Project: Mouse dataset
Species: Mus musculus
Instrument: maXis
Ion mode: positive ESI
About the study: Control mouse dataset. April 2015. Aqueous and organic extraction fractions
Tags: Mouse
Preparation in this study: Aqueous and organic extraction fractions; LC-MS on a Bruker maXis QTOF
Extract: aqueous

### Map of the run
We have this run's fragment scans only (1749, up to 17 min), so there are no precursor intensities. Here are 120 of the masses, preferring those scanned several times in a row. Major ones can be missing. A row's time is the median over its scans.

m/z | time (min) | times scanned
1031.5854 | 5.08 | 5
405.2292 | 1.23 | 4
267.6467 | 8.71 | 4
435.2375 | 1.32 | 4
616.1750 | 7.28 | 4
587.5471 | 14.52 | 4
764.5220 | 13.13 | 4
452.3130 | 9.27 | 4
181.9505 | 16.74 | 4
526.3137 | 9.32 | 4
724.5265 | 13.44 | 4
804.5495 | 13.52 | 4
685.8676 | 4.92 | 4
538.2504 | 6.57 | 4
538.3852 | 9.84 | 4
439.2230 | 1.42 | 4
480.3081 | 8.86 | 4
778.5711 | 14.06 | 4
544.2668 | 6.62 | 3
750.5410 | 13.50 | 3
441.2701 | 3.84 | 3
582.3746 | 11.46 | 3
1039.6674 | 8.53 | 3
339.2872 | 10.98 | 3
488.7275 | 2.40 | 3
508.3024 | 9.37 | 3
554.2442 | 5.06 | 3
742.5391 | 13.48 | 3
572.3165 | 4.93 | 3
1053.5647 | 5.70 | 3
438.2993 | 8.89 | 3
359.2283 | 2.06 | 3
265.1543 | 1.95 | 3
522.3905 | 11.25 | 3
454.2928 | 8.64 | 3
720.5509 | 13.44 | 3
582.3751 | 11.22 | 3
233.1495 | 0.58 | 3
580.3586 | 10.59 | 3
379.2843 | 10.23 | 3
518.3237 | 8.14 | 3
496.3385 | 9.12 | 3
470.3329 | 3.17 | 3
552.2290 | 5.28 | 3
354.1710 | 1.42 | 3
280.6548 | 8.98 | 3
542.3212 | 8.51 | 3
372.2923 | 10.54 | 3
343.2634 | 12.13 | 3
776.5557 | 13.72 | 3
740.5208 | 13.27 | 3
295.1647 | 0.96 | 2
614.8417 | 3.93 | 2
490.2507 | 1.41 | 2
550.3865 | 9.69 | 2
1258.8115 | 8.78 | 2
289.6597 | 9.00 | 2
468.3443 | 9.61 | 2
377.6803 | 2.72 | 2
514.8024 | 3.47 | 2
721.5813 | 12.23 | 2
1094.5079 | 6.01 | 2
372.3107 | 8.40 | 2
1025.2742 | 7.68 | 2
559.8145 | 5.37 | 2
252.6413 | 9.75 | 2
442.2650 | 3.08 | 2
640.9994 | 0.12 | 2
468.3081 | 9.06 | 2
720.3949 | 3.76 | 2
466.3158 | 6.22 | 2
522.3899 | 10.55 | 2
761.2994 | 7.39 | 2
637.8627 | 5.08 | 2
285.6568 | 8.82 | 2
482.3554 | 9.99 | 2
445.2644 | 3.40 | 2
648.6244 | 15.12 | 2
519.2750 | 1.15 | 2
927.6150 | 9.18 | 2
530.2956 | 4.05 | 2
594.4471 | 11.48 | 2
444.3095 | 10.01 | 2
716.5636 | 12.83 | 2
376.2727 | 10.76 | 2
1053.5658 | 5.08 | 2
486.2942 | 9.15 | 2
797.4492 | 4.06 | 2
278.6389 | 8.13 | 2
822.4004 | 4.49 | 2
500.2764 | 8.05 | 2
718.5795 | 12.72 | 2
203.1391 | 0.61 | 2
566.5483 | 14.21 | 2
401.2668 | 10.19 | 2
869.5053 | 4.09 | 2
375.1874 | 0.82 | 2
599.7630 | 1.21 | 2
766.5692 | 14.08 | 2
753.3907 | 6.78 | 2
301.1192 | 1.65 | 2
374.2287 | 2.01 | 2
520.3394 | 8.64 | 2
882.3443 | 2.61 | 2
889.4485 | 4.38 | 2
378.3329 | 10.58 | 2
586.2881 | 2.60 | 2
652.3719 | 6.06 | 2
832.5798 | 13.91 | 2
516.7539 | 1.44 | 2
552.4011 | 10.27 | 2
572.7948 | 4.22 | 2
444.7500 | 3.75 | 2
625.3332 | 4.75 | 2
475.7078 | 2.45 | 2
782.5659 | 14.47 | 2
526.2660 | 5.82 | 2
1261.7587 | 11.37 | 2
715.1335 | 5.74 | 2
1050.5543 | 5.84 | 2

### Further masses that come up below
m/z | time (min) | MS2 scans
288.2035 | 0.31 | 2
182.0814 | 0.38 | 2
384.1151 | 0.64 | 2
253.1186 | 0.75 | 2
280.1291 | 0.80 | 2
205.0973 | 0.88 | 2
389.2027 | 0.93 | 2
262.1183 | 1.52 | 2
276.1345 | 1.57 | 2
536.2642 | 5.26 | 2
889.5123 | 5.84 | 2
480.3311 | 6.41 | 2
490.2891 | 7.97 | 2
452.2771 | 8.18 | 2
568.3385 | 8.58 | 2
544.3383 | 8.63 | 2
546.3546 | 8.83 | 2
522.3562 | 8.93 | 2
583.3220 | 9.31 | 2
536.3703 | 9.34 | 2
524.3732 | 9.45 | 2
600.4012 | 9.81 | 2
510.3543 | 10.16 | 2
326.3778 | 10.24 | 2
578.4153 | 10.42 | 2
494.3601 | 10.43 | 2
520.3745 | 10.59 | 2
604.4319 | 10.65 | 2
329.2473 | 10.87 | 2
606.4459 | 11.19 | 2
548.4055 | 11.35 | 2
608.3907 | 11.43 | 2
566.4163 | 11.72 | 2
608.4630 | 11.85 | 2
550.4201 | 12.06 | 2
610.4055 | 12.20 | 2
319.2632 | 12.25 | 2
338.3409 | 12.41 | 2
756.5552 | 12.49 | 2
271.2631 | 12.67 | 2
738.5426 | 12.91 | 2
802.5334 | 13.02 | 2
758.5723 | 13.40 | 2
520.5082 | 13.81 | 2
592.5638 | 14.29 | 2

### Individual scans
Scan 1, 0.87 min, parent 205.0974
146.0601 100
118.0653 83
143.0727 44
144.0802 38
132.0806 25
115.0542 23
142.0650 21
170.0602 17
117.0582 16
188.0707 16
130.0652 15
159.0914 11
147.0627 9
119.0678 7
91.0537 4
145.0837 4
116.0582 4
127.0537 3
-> Tryptophan, C11H12N2O2, [M+H]+, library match (level 2). SMILES NC(Cc1c[nH]c2ccccc12)C(=O)O Stereochemistry is not determined. Class: Indoles and derivatives.
Peak assignments:
  188.0707 C11H10NO2+ loss of NH3
  170.0602 C11H8NO+ loss of H2O + NH3
  159.0914 C10H11N2+ tryptophan immonium
  146.0601 C9H8NO+ loss of C2H5NO
  144.0802 C10H10N+ loss of CH3NO2
  143.0727 C10H9N+•
  142.0650 C10H8N+ loss of CH5NO2
  132.0806 C9H10N+ from *Cc1c[nH]c2ccccc12
  130.0652 C9H8N+ indolylmethyl (quinolinium)
  127.0537 C10H7+ loss of CH6N2O2
  118.0653 C8H8N+ from *c1c[nH]c2ccccc12
  115.0542 C9H7+ loss of C2H6N2O2
  91.0537 C7H7+

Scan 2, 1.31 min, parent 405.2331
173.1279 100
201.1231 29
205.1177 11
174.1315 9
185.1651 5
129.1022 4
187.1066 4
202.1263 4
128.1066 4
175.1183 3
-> [M+H]+ of C17H32N4O7; a weak lead is CC(C)CC(NC(=O)C(NC(=O)C(N)CO)C(C)C)C(=O)NC(CO)C(=O)O or something close to it. Estimated probability 0.52. Class: Polypeptides.
Peak assignments:
  205.1177 C8H17N2O4+
  201.1231 C9H17N2O3+
  187.1066 C8H15N2O3+
  185.1651 C10H21N2O+
  173.1279 C8H17N2O2+
  128.1066 C7H14NO+

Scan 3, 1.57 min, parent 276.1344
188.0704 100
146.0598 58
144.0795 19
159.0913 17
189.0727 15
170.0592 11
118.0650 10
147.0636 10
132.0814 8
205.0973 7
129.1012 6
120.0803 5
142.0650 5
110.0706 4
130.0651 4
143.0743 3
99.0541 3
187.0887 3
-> [M+H]+ of C14H17N3O3; probably Alanyl-tryptophan, CC(N)C(=O)NC(Cc1c[nH]c2ccccc12)C(=O)O or a near isomer. Estimated probability 0.70. Class: Carboxylic acids and derivatives.
Peak assignments:
  205.0973 C11H13N2O2+ loss of C3H5NO
  188.0704 C11H10NO2+ loss of C3H8N2O
  170.0592 C11H8NO+
  159.0913 C10H11N2+
  146.0598 C9H8NO+
  144.0795 C10H10N+
  142.0650 C10H8N+
  132.0814 C9H10N+
  118.0650 C8H8N+
  110.0706 C5H8N3+

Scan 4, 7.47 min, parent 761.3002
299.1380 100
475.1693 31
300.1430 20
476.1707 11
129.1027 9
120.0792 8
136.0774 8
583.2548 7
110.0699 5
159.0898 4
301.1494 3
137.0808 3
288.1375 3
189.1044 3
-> [M+H]+ of C39H44N4O12; a weak lead is Bilirubin glucuronide, C=CC1=C(C)C(=Cc2[nH]c(Cc3[nH]c(C=C4NC(=O)C(C)=C4C=C)c(C)c3CCC(=O)O)c(CCC(=O)OC3OC(C(=O)O)C(O)C(O)C3O)c2C)NC1=O or something close to it. Estimated probability 0.52. Class: Tetrapyrroles and derivatives.
Chance of each structure for C39H44N4O12 [M+H]+:
  Bilirubin glucuronide, C=CC1=C(C)C(=Cc2[nH]c(Cc3[nH]c(C=C4NC(=O)C(C)=C4C=C)c(C)c3CCC(=O)O)c(CCC(=O)OC3OC(C(=O)O)C(O)C(O)C3O)c2C)NC1=O, p=0.23
  mono(glucosyluronic acid)bilirubin, C=CC1=C(C)C(=Cc2[nH]c(Cc3[nH]c(C=C4NC(=O)C(C)=C4C=C)c(C)c3CCC(=O)OC3OC(C(=O)O)C(O)C(O)C3O)c(CCC(=O)O)c2C)NC1=O, p=0.21
  C=CC1=C(C)C(=Cc2[nH]c(Cc3[nH]c(C=C4NC(=O)C(C)=C4C=C)c(C)c3CCC(=O)O)c(CCC(=O)OC3C(O)C(O)OC(C(=O)O)C3O)c2C)NC1=O, p=0.03
  C=CC1=C(C)C(=Cc2[nH]c(Cc3[nH]c(C=C4NC(=O)C(C)=C4C=C)c(C)c3CCC(=O)O)c(CCC(=O)OC3C(O)OC(C(=O)O)C(O)C3O)c2C)NC1=O, p=0.03
  other, p=0.50
Peak assignments:
  475.1693 C23H27N2O9+
  299.1380 C17H19N2O3+

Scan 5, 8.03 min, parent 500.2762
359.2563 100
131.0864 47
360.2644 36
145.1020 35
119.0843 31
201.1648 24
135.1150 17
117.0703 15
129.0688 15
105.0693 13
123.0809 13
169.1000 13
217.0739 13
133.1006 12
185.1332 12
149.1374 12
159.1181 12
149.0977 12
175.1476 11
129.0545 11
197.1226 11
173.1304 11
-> [M+H]+ of LPE 20:5, C25H42NO7P (rule-based lipid annotation).
Peak assignments:
  360.2644 C19H39NO3P+
  359.2563 C23H35O3+
  217.0739 C12H11NO3+•
  185.1332 C14H17+
  175.1476 C13H19+
  169.1000 C13H13+
  133.1006 C10H13+
  129.0688 C10H9+
  129.0545 C6H9O3+
  123.0809 C8H11O+
  119.0843 C9H11+
  117.0703 C9H9+
  105.0693 C8H9+

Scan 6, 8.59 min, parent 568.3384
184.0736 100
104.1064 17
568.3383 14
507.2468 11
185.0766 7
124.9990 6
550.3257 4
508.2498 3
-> [M+H]+ of LPC 22:6, C30H50NO7P (rule-based lipid annotation).
Peak assignments:
  568.3383 C30H51NO7P+ precursor
  550.3257 C30H49NO6P+ loss of H2O
  184.0736 C5H15NO4P+
  124.9990 C2H6O4P+
  104.1064 C5H14NO+

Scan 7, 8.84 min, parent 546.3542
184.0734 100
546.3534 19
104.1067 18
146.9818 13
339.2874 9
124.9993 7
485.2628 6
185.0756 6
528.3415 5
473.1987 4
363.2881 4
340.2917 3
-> Likely the lipid LPC 20:3 (C28H52NO7P, [M+H]+). Estimated probability 0.72.
Peak assignments:
  546.3534 C28H53NO7P+ precursor
  528.3415 C28H51NO6P+ loss of H2O
  339.2874 C21H39O3+
  184.0734 C5H15NO4P+
  124.9993 C2H6O4P+
  104.1067 C5H14NO+

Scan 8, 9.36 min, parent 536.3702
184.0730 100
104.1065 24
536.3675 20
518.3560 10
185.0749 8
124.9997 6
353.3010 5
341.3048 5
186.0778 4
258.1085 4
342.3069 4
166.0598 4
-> lysophosphatidylcholine; LPC 19:1; C27H54NO7P; [M+H]+.
Peak assignments:
  536.3675 C27H55NO7P+ precursor
  518.3560 C27H53NO6P+ loss of H2O
  341.3048 C21H41O3+
  184.0730 C5H15NO4P+
  124.9997 C2H6O4P+
  104.1065 C5H14NO+

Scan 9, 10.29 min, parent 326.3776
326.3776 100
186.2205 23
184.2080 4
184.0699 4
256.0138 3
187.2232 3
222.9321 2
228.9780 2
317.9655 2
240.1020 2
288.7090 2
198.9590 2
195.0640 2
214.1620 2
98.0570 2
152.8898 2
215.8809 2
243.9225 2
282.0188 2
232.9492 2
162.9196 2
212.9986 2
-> [M]+ of C22H48N; a weak lead is Didecyl-dimethylammonium, CCCCCCCCCC[N+](C)(C)CCCCCCCCCC or something close to it. Estimated probability 0.58. Class: Organonitrogen compounds.
Peak assignments:
  326.3776 C22H48N+ precursor
  186.2205 C12H28N+

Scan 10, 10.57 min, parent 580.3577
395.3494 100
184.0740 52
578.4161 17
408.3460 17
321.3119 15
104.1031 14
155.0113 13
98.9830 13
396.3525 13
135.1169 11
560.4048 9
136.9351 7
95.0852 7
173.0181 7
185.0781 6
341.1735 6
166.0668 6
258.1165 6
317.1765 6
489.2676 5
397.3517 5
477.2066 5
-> Likely the lipid LPS 22:1 (C28H54NO9P, [M+H]+). Estimated probability 0.76.
Peak assignments:
  408.3460 C25H46NO3+
  395.3494 C25H47O3+
  341.1735 C14H30O7P+
  184.0740 C5H15NO4P+
  135.1169 C10H15+
  98.9830 H4O4P+
  95.0852 C7H11+

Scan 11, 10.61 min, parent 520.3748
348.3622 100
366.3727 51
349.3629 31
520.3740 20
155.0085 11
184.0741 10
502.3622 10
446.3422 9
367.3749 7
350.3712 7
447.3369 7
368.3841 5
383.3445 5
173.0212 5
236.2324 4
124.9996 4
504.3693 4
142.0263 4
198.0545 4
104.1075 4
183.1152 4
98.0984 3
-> Likely the lipid LPE O-22:2 (C27H54NO6P, [M+H]+). Estimated probability 0.85.
Peak assignments:
  520.3740 C27H55NO6P+ precursor
  502.3622 C27H53NO5P+ loss of H2O
  366.3727 C24H48NO+
  348.3622 C24H46N+
  173.0212 C3H10O6P+
  124.9996 C2H6O4P+

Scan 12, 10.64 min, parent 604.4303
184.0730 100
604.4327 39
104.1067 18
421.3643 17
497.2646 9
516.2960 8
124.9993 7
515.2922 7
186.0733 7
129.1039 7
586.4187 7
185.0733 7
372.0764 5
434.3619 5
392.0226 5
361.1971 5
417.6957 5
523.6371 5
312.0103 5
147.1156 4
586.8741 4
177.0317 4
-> [M+H]+ of LPC 24:2, C32H62NO7P (rule-based lipid annotation).
Peak assignments:
  604.4327 C32H63NO7P+ precursor
  586.4187 C32H61NO6P+ loss of H2O
  434.3619 C27H48NO3+
  421.3643 C27H49O3+
  184.0730 C5H15NO4P+
  177.0317 C6H10O4P+
  147.1156 C11H15+
  124.9993 C2H6O4P+
  104.1067 C5H14NO+

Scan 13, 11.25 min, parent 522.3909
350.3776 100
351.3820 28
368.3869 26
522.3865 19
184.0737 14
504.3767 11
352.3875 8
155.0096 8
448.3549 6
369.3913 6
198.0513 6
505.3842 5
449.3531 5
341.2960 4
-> Tentatively the lipid LPE O-22:1 (C27H56NO6P, [M+H]+). Estimated probability 0.84.
Peak assignments:
  522.3865 C27H57NO6P+ precursor
  448.3549 C24H51NO4P+ loss of C3H6O2
  368.3869 C24H50NO+
  350.3776 C24H48N+
  198.0513 C5H13NO5P+
  184.0737 C5H15NO4P+
  155.0096 C3H8O5P+

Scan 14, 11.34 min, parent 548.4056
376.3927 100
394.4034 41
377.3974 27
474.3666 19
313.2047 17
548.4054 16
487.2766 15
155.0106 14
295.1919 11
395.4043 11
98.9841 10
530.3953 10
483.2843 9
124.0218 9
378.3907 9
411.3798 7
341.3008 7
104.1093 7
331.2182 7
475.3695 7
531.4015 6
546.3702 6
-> Likely the lipid LPE O-24:2 (C29H58NO6P, [M+H]+). This scan alone may not settle the call. Estimated probability 0.76.
Peak assignments:
  548.4054 C29H59NO6P+ precursor
  530.3953 C29H57NO5P+ loss of H2O
  474.3666 C26H53NO4P+ loss of C3H6O2
  411.3798 C26H51O3+
  394.4034 C26H52NO+
  376.3927 C26H50N+
  155.0106 C3H8O5P+
  98.9841 H4O4P+

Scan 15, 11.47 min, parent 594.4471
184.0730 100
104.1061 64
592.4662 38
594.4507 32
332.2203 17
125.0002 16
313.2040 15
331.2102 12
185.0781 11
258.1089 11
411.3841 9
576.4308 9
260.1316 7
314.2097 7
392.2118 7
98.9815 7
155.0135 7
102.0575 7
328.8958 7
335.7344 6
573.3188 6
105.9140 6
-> LPC 23:0, C31H64NO7P, [M+H]+; lysophosphatidylcholine by its class-specific fragments. Branching and the place of the chain on the backbone are not determined.
Peak assignments:
  594.4507 C31H65NO7P+ precursor
  411.3841 C26H51O3+
  258.1089 C8H21NO6P+
  184.0730 C5H15NO4P+
  125.0002 C2H6O4P+
  104.1061 C5H14NO+

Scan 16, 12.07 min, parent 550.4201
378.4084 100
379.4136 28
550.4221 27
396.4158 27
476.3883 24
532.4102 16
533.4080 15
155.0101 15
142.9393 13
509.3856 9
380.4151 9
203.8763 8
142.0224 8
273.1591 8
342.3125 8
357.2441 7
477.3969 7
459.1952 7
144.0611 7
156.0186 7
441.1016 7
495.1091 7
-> Likely the lipid LPE O-24:1 (C29H60NO6P, [M+H]+). Estimated probability 0.76.
Peak assignments:
  550.4221 C29H61NO6P+ precursor
  532.4102 C29H59NO5P+ loss of H2O
  476.3883 C26H55NO4P+ loss of C3H6O2
  378.4084 C26H52N+
  273.1591 C14H26O3P+
  155.0101 C3H8O5P+

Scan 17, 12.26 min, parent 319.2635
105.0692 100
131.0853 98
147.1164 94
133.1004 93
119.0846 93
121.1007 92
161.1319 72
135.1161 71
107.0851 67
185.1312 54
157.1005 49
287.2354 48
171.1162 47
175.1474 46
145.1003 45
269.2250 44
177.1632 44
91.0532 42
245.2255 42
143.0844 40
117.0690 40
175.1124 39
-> C21H34O2, [M+H]+: FA 20:4 methyl ester or an isomer (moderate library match). Double-bond position and branching are not determined.
Peak assignments:
  287.2354 C20H31O+ loss of CH4O
  269.2250 C20H29+
  245.2255 C18H29+ loss of C3H6O2
  177.1632 C13H21+
  175.1474 C13H19+
  175.1124 C12H15O+
  171.1162 C13H15+
  161.1319 C12H17+
  147.1164 C11H15+
  135.1161 C10H15+
  133.1004 C10H13+
  131.0853 C10H11+
  121.1007 C9H13+
  119.0846 C9H11+
  107.0851 C8H11+
  105.0692 C8H9+

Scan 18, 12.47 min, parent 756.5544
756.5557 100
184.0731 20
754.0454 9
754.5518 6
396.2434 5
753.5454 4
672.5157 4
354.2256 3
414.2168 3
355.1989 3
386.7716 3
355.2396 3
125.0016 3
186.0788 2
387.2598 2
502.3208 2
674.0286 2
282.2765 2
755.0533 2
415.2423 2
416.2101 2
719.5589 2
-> Lipid: PC 34:3 (C42H78NO8P, [M+H]+). Sum composition; the individual chains are not resolved.
Peak assignments:
  756.5557 C42H79NO8P+ precursor
  414.2168 C24H33NO3P+
  354.2256 C19H32NO5+
  184.0731 C5H15NO4P+

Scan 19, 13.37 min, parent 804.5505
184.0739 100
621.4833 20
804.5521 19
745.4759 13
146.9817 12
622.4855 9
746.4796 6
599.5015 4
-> [M+H]+ of PC 38:7, C46H78NO8P. Estimated probability 0.94.
Peak assignments:
  804.5521 C46H79NO8P+ precursor
  745.4759 C43H70O8P+ loss of C3H9N
  184.0739 C5H15NO4P+

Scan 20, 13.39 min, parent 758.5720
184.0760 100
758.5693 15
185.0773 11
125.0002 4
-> [M+H]+ of PC 34:2, C42H80NO8P. Estimated probability 0.97.
Peak assignments:
  758.5693 C42H81NO8P+ precursor
  184.0760 C12H10NO+

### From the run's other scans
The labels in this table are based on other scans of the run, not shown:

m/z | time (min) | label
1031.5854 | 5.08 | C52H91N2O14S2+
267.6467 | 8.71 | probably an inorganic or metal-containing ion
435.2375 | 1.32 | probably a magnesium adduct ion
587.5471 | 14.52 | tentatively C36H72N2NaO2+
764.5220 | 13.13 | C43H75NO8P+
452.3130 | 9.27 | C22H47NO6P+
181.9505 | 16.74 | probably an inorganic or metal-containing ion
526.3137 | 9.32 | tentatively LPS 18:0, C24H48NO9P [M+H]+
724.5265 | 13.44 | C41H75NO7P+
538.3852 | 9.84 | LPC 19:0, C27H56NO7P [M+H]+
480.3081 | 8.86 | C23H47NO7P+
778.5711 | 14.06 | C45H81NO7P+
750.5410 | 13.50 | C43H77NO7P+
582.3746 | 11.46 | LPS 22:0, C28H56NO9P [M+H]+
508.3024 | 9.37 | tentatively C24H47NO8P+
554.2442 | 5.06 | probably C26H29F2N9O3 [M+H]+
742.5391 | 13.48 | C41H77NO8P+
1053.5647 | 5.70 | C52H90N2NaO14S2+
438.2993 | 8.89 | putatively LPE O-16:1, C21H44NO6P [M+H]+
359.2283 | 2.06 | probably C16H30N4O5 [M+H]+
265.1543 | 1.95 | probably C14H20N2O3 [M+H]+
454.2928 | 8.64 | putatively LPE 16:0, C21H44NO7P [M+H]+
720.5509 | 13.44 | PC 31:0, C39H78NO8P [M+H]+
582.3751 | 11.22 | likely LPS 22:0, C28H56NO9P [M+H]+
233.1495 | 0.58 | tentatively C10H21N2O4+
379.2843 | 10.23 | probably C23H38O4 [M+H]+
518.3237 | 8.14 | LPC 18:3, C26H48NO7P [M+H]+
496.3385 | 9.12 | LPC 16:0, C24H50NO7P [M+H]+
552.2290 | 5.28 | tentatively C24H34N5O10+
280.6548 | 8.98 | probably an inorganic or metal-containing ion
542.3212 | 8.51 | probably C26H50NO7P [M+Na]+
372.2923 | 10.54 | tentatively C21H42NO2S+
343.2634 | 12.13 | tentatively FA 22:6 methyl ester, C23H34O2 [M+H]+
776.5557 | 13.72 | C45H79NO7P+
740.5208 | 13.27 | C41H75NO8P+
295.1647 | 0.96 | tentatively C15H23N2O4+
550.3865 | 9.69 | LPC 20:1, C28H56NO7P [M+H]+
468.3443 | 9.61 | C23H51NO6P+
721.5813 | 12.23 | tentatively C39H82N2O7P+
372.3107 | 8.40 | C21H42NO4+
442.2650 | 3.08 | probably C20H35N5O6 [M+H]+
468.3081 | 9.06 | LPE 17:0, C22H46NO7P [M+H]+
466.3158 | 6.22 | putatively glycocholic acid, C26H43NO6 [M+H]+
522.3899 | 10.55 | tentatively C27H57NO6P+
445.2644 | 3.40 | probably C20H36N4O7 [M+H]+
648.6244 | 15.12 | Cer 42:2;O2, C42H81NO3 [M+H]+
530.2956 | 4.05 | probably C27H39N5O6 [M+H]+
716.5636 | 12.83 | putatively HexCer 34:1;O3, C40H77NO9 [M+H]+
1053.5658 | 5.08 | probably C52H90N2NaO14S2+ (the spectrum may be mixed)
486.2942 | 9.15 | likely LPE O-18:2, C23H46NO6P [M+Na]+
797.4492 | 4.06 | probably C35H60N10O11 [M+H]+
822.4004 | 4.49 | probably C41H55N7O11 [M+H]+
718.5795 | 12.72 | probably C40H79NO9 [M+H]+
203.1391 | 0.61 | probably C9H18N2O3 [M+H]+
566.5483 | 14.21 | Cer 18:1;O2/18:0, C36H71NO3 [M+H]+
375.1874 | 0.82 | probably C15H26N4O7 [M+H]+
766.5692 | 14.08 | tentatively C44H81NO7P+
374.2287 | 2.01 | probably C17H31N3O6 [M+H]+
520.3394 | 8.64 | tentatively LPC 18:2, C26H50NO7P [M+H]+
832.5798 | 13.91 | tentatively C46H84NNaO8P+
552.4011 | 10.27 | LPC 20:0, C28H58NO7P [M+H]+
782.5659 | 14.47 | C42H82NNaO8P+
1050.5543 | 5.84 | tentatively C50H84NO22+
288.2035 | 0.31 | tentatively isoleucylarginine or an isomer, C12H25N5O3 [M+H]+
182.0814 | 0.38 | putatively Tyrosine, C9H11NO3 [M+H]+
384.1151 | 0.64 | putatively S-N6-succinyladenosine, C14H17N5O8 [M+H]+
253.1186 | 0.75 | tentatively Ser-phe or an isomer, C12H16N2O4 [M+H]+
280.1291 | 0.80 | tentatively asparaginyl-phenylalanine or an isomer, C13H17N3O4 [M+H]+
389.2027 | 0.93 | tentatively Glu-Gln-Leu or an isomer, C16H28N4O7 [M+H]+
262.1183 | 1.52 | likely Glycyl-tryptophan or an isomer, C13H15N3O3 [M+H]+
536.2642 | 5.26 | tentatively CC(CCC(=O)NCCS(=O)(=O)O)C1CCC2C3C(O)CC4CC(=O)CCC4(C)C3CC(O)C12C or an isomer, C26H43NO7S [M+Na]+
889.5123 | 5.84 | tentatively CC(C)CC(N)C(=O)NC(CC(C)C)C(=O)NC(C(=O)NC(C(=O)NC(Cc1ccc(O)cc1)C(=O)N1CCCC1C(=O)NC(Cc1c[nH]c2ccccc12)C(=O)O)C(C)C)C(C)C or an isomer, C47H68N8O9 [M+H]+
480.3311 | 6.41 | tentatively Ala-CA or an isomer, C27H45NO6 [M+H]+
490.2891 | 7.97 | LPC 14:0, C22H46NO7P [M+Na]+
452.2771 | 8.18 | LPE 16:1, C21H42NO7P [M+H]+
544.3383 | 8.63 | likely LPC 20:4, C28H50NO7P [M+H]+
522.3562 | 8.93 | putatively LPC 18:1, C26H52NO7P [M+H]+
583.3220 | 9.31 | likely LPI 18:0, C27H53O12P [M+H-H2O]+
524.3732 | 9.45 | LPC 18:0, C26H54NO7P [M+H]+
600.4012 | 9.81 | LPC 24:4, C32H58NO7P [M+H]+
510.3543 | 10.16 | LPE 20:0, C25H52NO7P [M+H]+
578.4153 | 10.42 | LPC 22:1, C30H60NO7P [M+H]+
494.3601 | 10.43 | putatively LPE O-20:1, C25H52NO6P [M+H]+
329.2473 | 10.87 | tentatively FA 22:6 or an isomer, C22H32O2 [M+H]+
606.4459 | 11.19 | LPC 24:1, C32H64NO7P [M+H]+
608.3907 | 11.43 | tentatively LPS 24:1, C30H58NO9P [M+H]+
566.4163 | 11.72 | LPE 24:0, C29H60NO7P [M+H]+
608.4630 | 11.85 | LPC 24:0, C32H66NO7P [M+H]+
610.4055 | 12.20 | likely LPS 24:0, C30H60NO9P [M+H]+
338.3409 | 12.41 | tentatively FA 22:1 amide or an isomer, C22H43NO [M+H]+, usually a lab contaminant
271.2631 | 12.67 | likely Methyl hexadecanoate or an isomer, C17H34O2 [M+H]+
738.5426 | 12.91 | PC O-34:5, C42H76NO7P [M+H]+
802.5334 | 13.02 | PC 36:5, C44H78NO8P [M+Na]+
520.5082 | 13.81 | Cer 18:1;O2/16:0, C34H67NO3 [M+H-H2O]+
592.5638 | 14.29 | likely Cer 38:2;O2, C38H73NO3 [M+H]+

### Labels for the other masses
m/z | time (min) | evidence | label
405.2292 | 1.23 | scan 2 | tentatively CC(C)CC(NC(=O)C(NC(=O)C(N)CO)C(C)C)C(=O)NC(CO)C(=O)O or an isomer, C17H32N4O7 [M+H]+
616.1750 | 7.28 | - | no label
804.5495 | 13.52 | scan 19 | PC 38:7, C46H78NO8P [M+H]+
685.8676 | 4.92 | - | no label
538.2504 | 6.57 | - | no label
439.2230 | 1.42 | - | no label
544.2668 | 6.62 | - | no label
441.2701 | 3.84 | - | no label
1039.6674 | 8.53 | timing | probably [2M+H]+ of the molecule that gives 542.3212 (C26H50NO7P)
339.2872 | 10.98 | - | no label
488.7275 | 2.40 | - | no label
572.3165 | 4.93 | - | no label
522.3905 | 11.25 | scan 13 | tentatively LPE O-22:1, C27H56NO6P [M+H]+
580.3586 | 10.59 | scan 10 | likely LPS 22:1, C28H54NO9P [M+H]+
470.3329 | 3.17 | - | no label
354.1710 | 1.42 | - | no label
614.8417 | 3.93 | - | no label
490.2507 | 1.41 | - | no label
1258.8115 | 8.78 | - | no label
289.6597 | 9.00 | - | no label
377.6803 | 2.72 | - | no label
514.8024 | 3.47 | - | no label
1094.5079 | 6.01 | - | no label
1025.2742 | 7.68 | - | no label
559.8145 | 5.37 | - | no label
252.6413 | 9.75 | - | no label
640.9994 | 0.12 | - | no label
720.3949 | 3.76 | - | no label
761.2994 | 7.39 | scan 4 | tentatively Bilirubin glucuronide or an isomer, C39H44N4O12 [M+H]+
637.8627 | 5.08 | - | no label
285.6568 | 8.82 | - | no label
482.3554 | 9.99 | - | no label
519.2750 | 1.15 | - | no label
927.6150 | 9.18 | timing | probably [2M+H]+ of the molecule that gives 486.2942 (likely LPE O-18:2)
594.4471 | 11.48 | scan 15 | LPC 23:0, C31H64NO7P [M+H]+
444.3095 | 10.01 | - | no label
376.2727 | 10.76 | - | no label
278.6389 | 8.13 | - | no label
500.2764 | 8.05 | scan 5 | LPE 20:5, C25H42NO7P [M+H]+
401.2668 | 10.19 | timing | probably [M+Na]+ of the molecule that gives 379.2843 (C23H38O4)
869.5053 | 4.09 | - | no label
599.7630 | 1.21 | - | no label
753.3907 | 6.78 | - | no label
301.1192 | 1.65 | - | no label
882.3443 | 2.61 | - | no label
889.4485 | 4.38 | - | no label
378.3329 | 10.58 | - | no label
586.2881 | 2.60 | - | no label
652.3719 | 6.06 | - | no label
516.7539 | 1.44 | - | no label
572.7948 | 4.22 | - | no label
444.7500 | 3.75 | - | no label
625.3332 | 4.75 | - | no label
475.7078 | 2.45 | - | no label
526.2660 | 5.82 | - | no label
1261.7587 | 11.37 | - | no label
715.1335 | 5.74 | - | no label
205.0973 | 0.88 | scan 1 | putatively Tryptophan, C11H12N2O2 [M+H]+
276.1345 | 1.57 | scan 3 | likely Alanyl-tryptophan or an isomer, C14H17N3O3 [M+H]+
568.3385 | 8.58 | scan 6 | LPC 22:6, C30H50NO7P [M+H]+
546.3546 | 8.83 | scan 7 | likely LPC 20:3, C28H52NO7P [M+H]+
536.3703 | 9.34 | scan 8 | LPC 19:1, C27H54NO7P [M+H]+
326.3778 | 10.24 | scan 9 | tentatively Didecyl-dimethylammonium or an isomer, C22H48N [M]+, usually a lab contaminant
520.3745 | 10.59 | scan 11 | likely LPE O-22:2, C27H54NO6P [M+H]+
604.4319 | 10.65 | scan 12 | LPC 24:2, C32H62NO7P [M+H]+
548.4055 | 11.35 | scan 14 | likely LPE O-24:2, C29H58NO6P [M+H]+
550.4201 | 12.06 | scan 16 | likely LPE O-24:1, C29H60NO6P [M+H]+
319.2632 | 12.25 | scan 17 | tentatively FA 20:4 methyl ester or an isomer, C21H34O2 [M+H]+
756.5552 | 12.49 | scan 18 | PC 34:3, C42H78NO8P [M+H]+
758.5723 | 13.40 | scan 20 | PC 34:2, C42H80NO8P [M+H]+

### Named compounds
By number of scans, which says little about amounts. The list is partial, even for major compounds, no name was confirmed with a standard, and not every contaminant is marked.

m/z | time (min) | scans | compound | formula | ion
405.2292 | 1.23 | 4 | tentatively CC(C)CC(NC(=O)C(NC(=O)C(N)CO)C(C)C)C(=O)NC(CO)C(=O)O or an isomer | C17H32N4O7 | [M+H]+
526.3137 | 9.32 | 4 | tentatively LPS 18:0 | C24H48NO9P | [M+H]+
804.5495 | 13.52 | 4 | PC 38:7 | C46H78NO8P | [M+H]+
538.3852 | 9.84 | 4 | LPC 19:0 | C27H56NO7P | [M+H]+
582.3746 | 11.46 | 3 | LPS 22:0 | C28H56NO9P | [M+H]+
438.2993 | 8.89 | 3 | putatively LPE O-16:1 | C21H44NO6P | [M+H]+
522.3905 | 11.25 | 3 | tentatively LPE O-22:1 | C27H56NO6P | [M+H]+
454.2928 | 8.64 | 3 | putatively LPE 16:0 | C21H44NO7P | [M+H]+
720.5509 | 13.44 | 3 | PC 31:0 | C39H78NO8P | [M+H]+
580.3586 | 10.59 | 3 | likely LPS 22:1 | C28H54NO9P | [M+H]+
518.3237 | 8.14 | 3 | LPC 18:3 | C26H48NO7P | [M+H]+
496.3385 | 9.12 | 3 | LPC 16:0 | C24H50NO7P | [M+H]+
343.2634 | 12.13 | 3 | tentatively FA 22:6 methyl ester | C23H34O2 | [M+H]+
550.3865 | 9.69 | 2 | LPC 20:1 | C28H56NO7P | [M+H]+
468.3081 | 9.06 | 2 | LPE 17:0 | C22H46NO7P | [M+H]+
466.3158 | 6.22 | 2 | putatively glycocholic acid | C26H43NO6 | [M+H]+
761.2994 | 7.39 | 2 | tentatively Bilirubin glucuronide or an isomer | C39H44N4O12 | [M+H]+
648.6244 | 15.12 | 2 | Cer 42:2;O2 | C42H81NO3 | [M+H]+
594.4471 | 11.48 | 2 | LPC 23:0 | C31H64NO7P | [M+H]+
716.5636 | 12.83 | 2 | putatively HexCer 34:1;O3 | C40H77NO9 | [M+H]+
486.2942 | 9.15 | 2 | likely LPE O-18:2 | C23H46NO6P | [M+Na]+
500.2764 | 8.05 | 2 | LPE 20:5 | C25H42NO7P | [M+H]+
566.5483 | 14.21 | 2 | Cer 18:1;O2/18:0 | C36H71NO3 | [M+H]+
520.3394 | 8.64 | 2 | tentatively LPC 18:2 | C26H50NO7P | [M+H]+
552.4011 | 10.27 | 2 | LPC 20:0 | C28H58NO7P | [M+H]+
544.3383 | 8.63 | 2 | likely LPC 20:4 | C28H50NO7P | [M+H]+
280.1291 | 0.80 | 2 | tentatively asparaginyl-phenylalanine or an isomer | C13H17N3O4 | [M+H]+
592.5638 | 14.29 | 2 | likely Cer 38:2;O2 | C38H73NO3 | [M+H]+
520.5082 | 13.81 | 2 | Cer 18:1;O2/16:0 | C34H67NO3 | [M+H-H2O]+
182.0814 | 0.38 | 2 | putatively Tyrosine | C9H11NO3 | [M+H]+
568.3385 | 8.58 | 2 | LPC 22:6 | C30H50NO7P | [M+H]+
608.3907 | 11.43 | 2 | tentatively LPS 24:1 | C30H58NO9P | [M+H]+
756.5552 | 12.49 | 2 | PC 34:3 | C42H78NO8P | [M+H]+
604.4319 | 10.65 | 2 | LPC 24:2 | C32H62NO7P | [M+H]+
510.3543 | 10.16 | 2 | LPE 20:0 | C25H52NO7P | [M+H]+
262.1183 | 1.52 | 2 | likely Glycyl-tryptophan or an isomer | C13H15N3O3 | [M+H]+
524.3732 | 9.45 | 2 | LPC 18:0 | C26H54NO7P | [M+H]+
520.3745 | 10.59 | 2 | likely LPE O-22:2 | C27H54NO6P | [M+H]+
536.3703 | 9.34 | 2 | LPC 19:1 | C27H54NO7P | [M+H]+
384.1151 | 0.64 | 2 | putatively S-N6-succinyladenosine | C14H17N5O8 | [M+H]+
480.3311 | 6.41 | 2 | tentatively Ala-CA or an isomer | C27H45NO6 | [M+H]+
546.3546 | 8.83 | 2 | likely LPC 20:3 | C28H52NO7P | [M+H]+
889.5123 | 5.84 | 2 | tentatively CC(C)CC(N)C(=O)NC(CC(C)C)C(=O)NC(C(=O)NC(C(=O)NC(Cc1ccc(O)cc1)C(=O)N1CCCC1C(=O)NC(Cc1c[nH]c2ccccc12)C(=O)O)C(C)C)C(C)C or an isomer | C47H68N8O9 | [M+H]+
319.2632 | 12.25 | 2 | tentatively FA 20:4 methyl ester or an isomer | C21H34O2 | [M+H]+
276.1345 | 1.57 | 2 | likely Alanyl-tryptophan or an isomer | C14H17N3O3 | [M+H]+
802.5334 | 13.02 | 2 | PC 36:5 | C44H78NO8P | [M+Na]+
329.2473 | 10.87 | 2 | tentatively FA 22:6 or an isomer | C22H32O2 | [M+H]+
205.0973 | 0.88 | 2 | putatively Tryptophan | C11H12N2O2 | [M+H]+
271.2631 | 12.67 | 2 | likely Methyl hexadecanoate or an isomer | C17H34O2 | [M+H]+
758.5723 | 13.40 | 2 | PC 34:2 | C42H80NO8P | [M+H]+
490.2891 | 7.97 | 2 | LPC 14:0 | C22H46NO7P | [M+Na]+
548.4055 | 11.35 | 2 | likely LPE O-24:2 | C29H58NO6P | [M+H]+
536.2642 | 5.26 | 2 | tentatively CC(CCC(=O)NCCS(=O)(=O)O)C1CCC2C3C(O)CC4CC(=O)CCC4(C)C3CC(O)C12C or an isomer | C26H43NO7S | [M+Na]+
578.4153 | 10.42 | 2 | LPC 22:1 | C30H60NO7P | [M+H]+
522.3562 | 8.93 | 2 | putatively LPC 18:1 | C26H52NO7P | [M+H]+
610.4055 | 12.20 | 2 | likely LPS 24:0 | C30H60NO9P | [M+H]+
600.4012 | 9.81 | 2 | LPC 24:4 | C32H58NO7P | [M+H]+
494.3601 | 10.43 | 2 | putatively LPE O-20:1 | C25H52NO6P | [M+H]+
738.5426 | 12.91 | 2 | PC O-34:5 | C42H76NO7P | [M+H]+
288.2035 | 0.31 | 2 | tentatively isoleucylarginine or an isomer | C12H25N5O3 | [M+H]+
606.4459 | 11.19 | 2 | LPC 24:1 | C32H64NO7P | [M+H]+
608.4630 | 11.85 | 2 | LPC 24:0 | C32H66NO7P | [M+H]+
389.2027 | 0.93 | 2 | tentatively Glu-Gln-Leu or an isomer | C16H28N4O7 | [M+H]+
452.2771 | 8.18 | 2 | LPE 16:1 | C21H42NO7P | [M+H]+
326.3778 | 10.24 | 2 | tentatively Didecyl-dimethylammonium or an isomer, usually a lab contaminant | C22H48N | [M]+
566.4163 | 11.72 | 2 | LPE 24:0 | C29H60NO7P | [M+H]+
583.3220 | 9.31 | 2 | likely LPI 18:0 | C27H53O12P | [M+H-H2O]+
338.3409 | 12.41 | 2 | tentatively FA 22:1 amide or an isomer, usually a lab contaminant | C22H43NO | [M+H]+
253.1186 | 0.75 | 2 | tentatively Ser-phe or an isomer | C12H16N2O4 | [M+H]+
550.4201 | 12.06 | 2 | likely LPE O-24:1 | C29H60NO6P | [M+H]+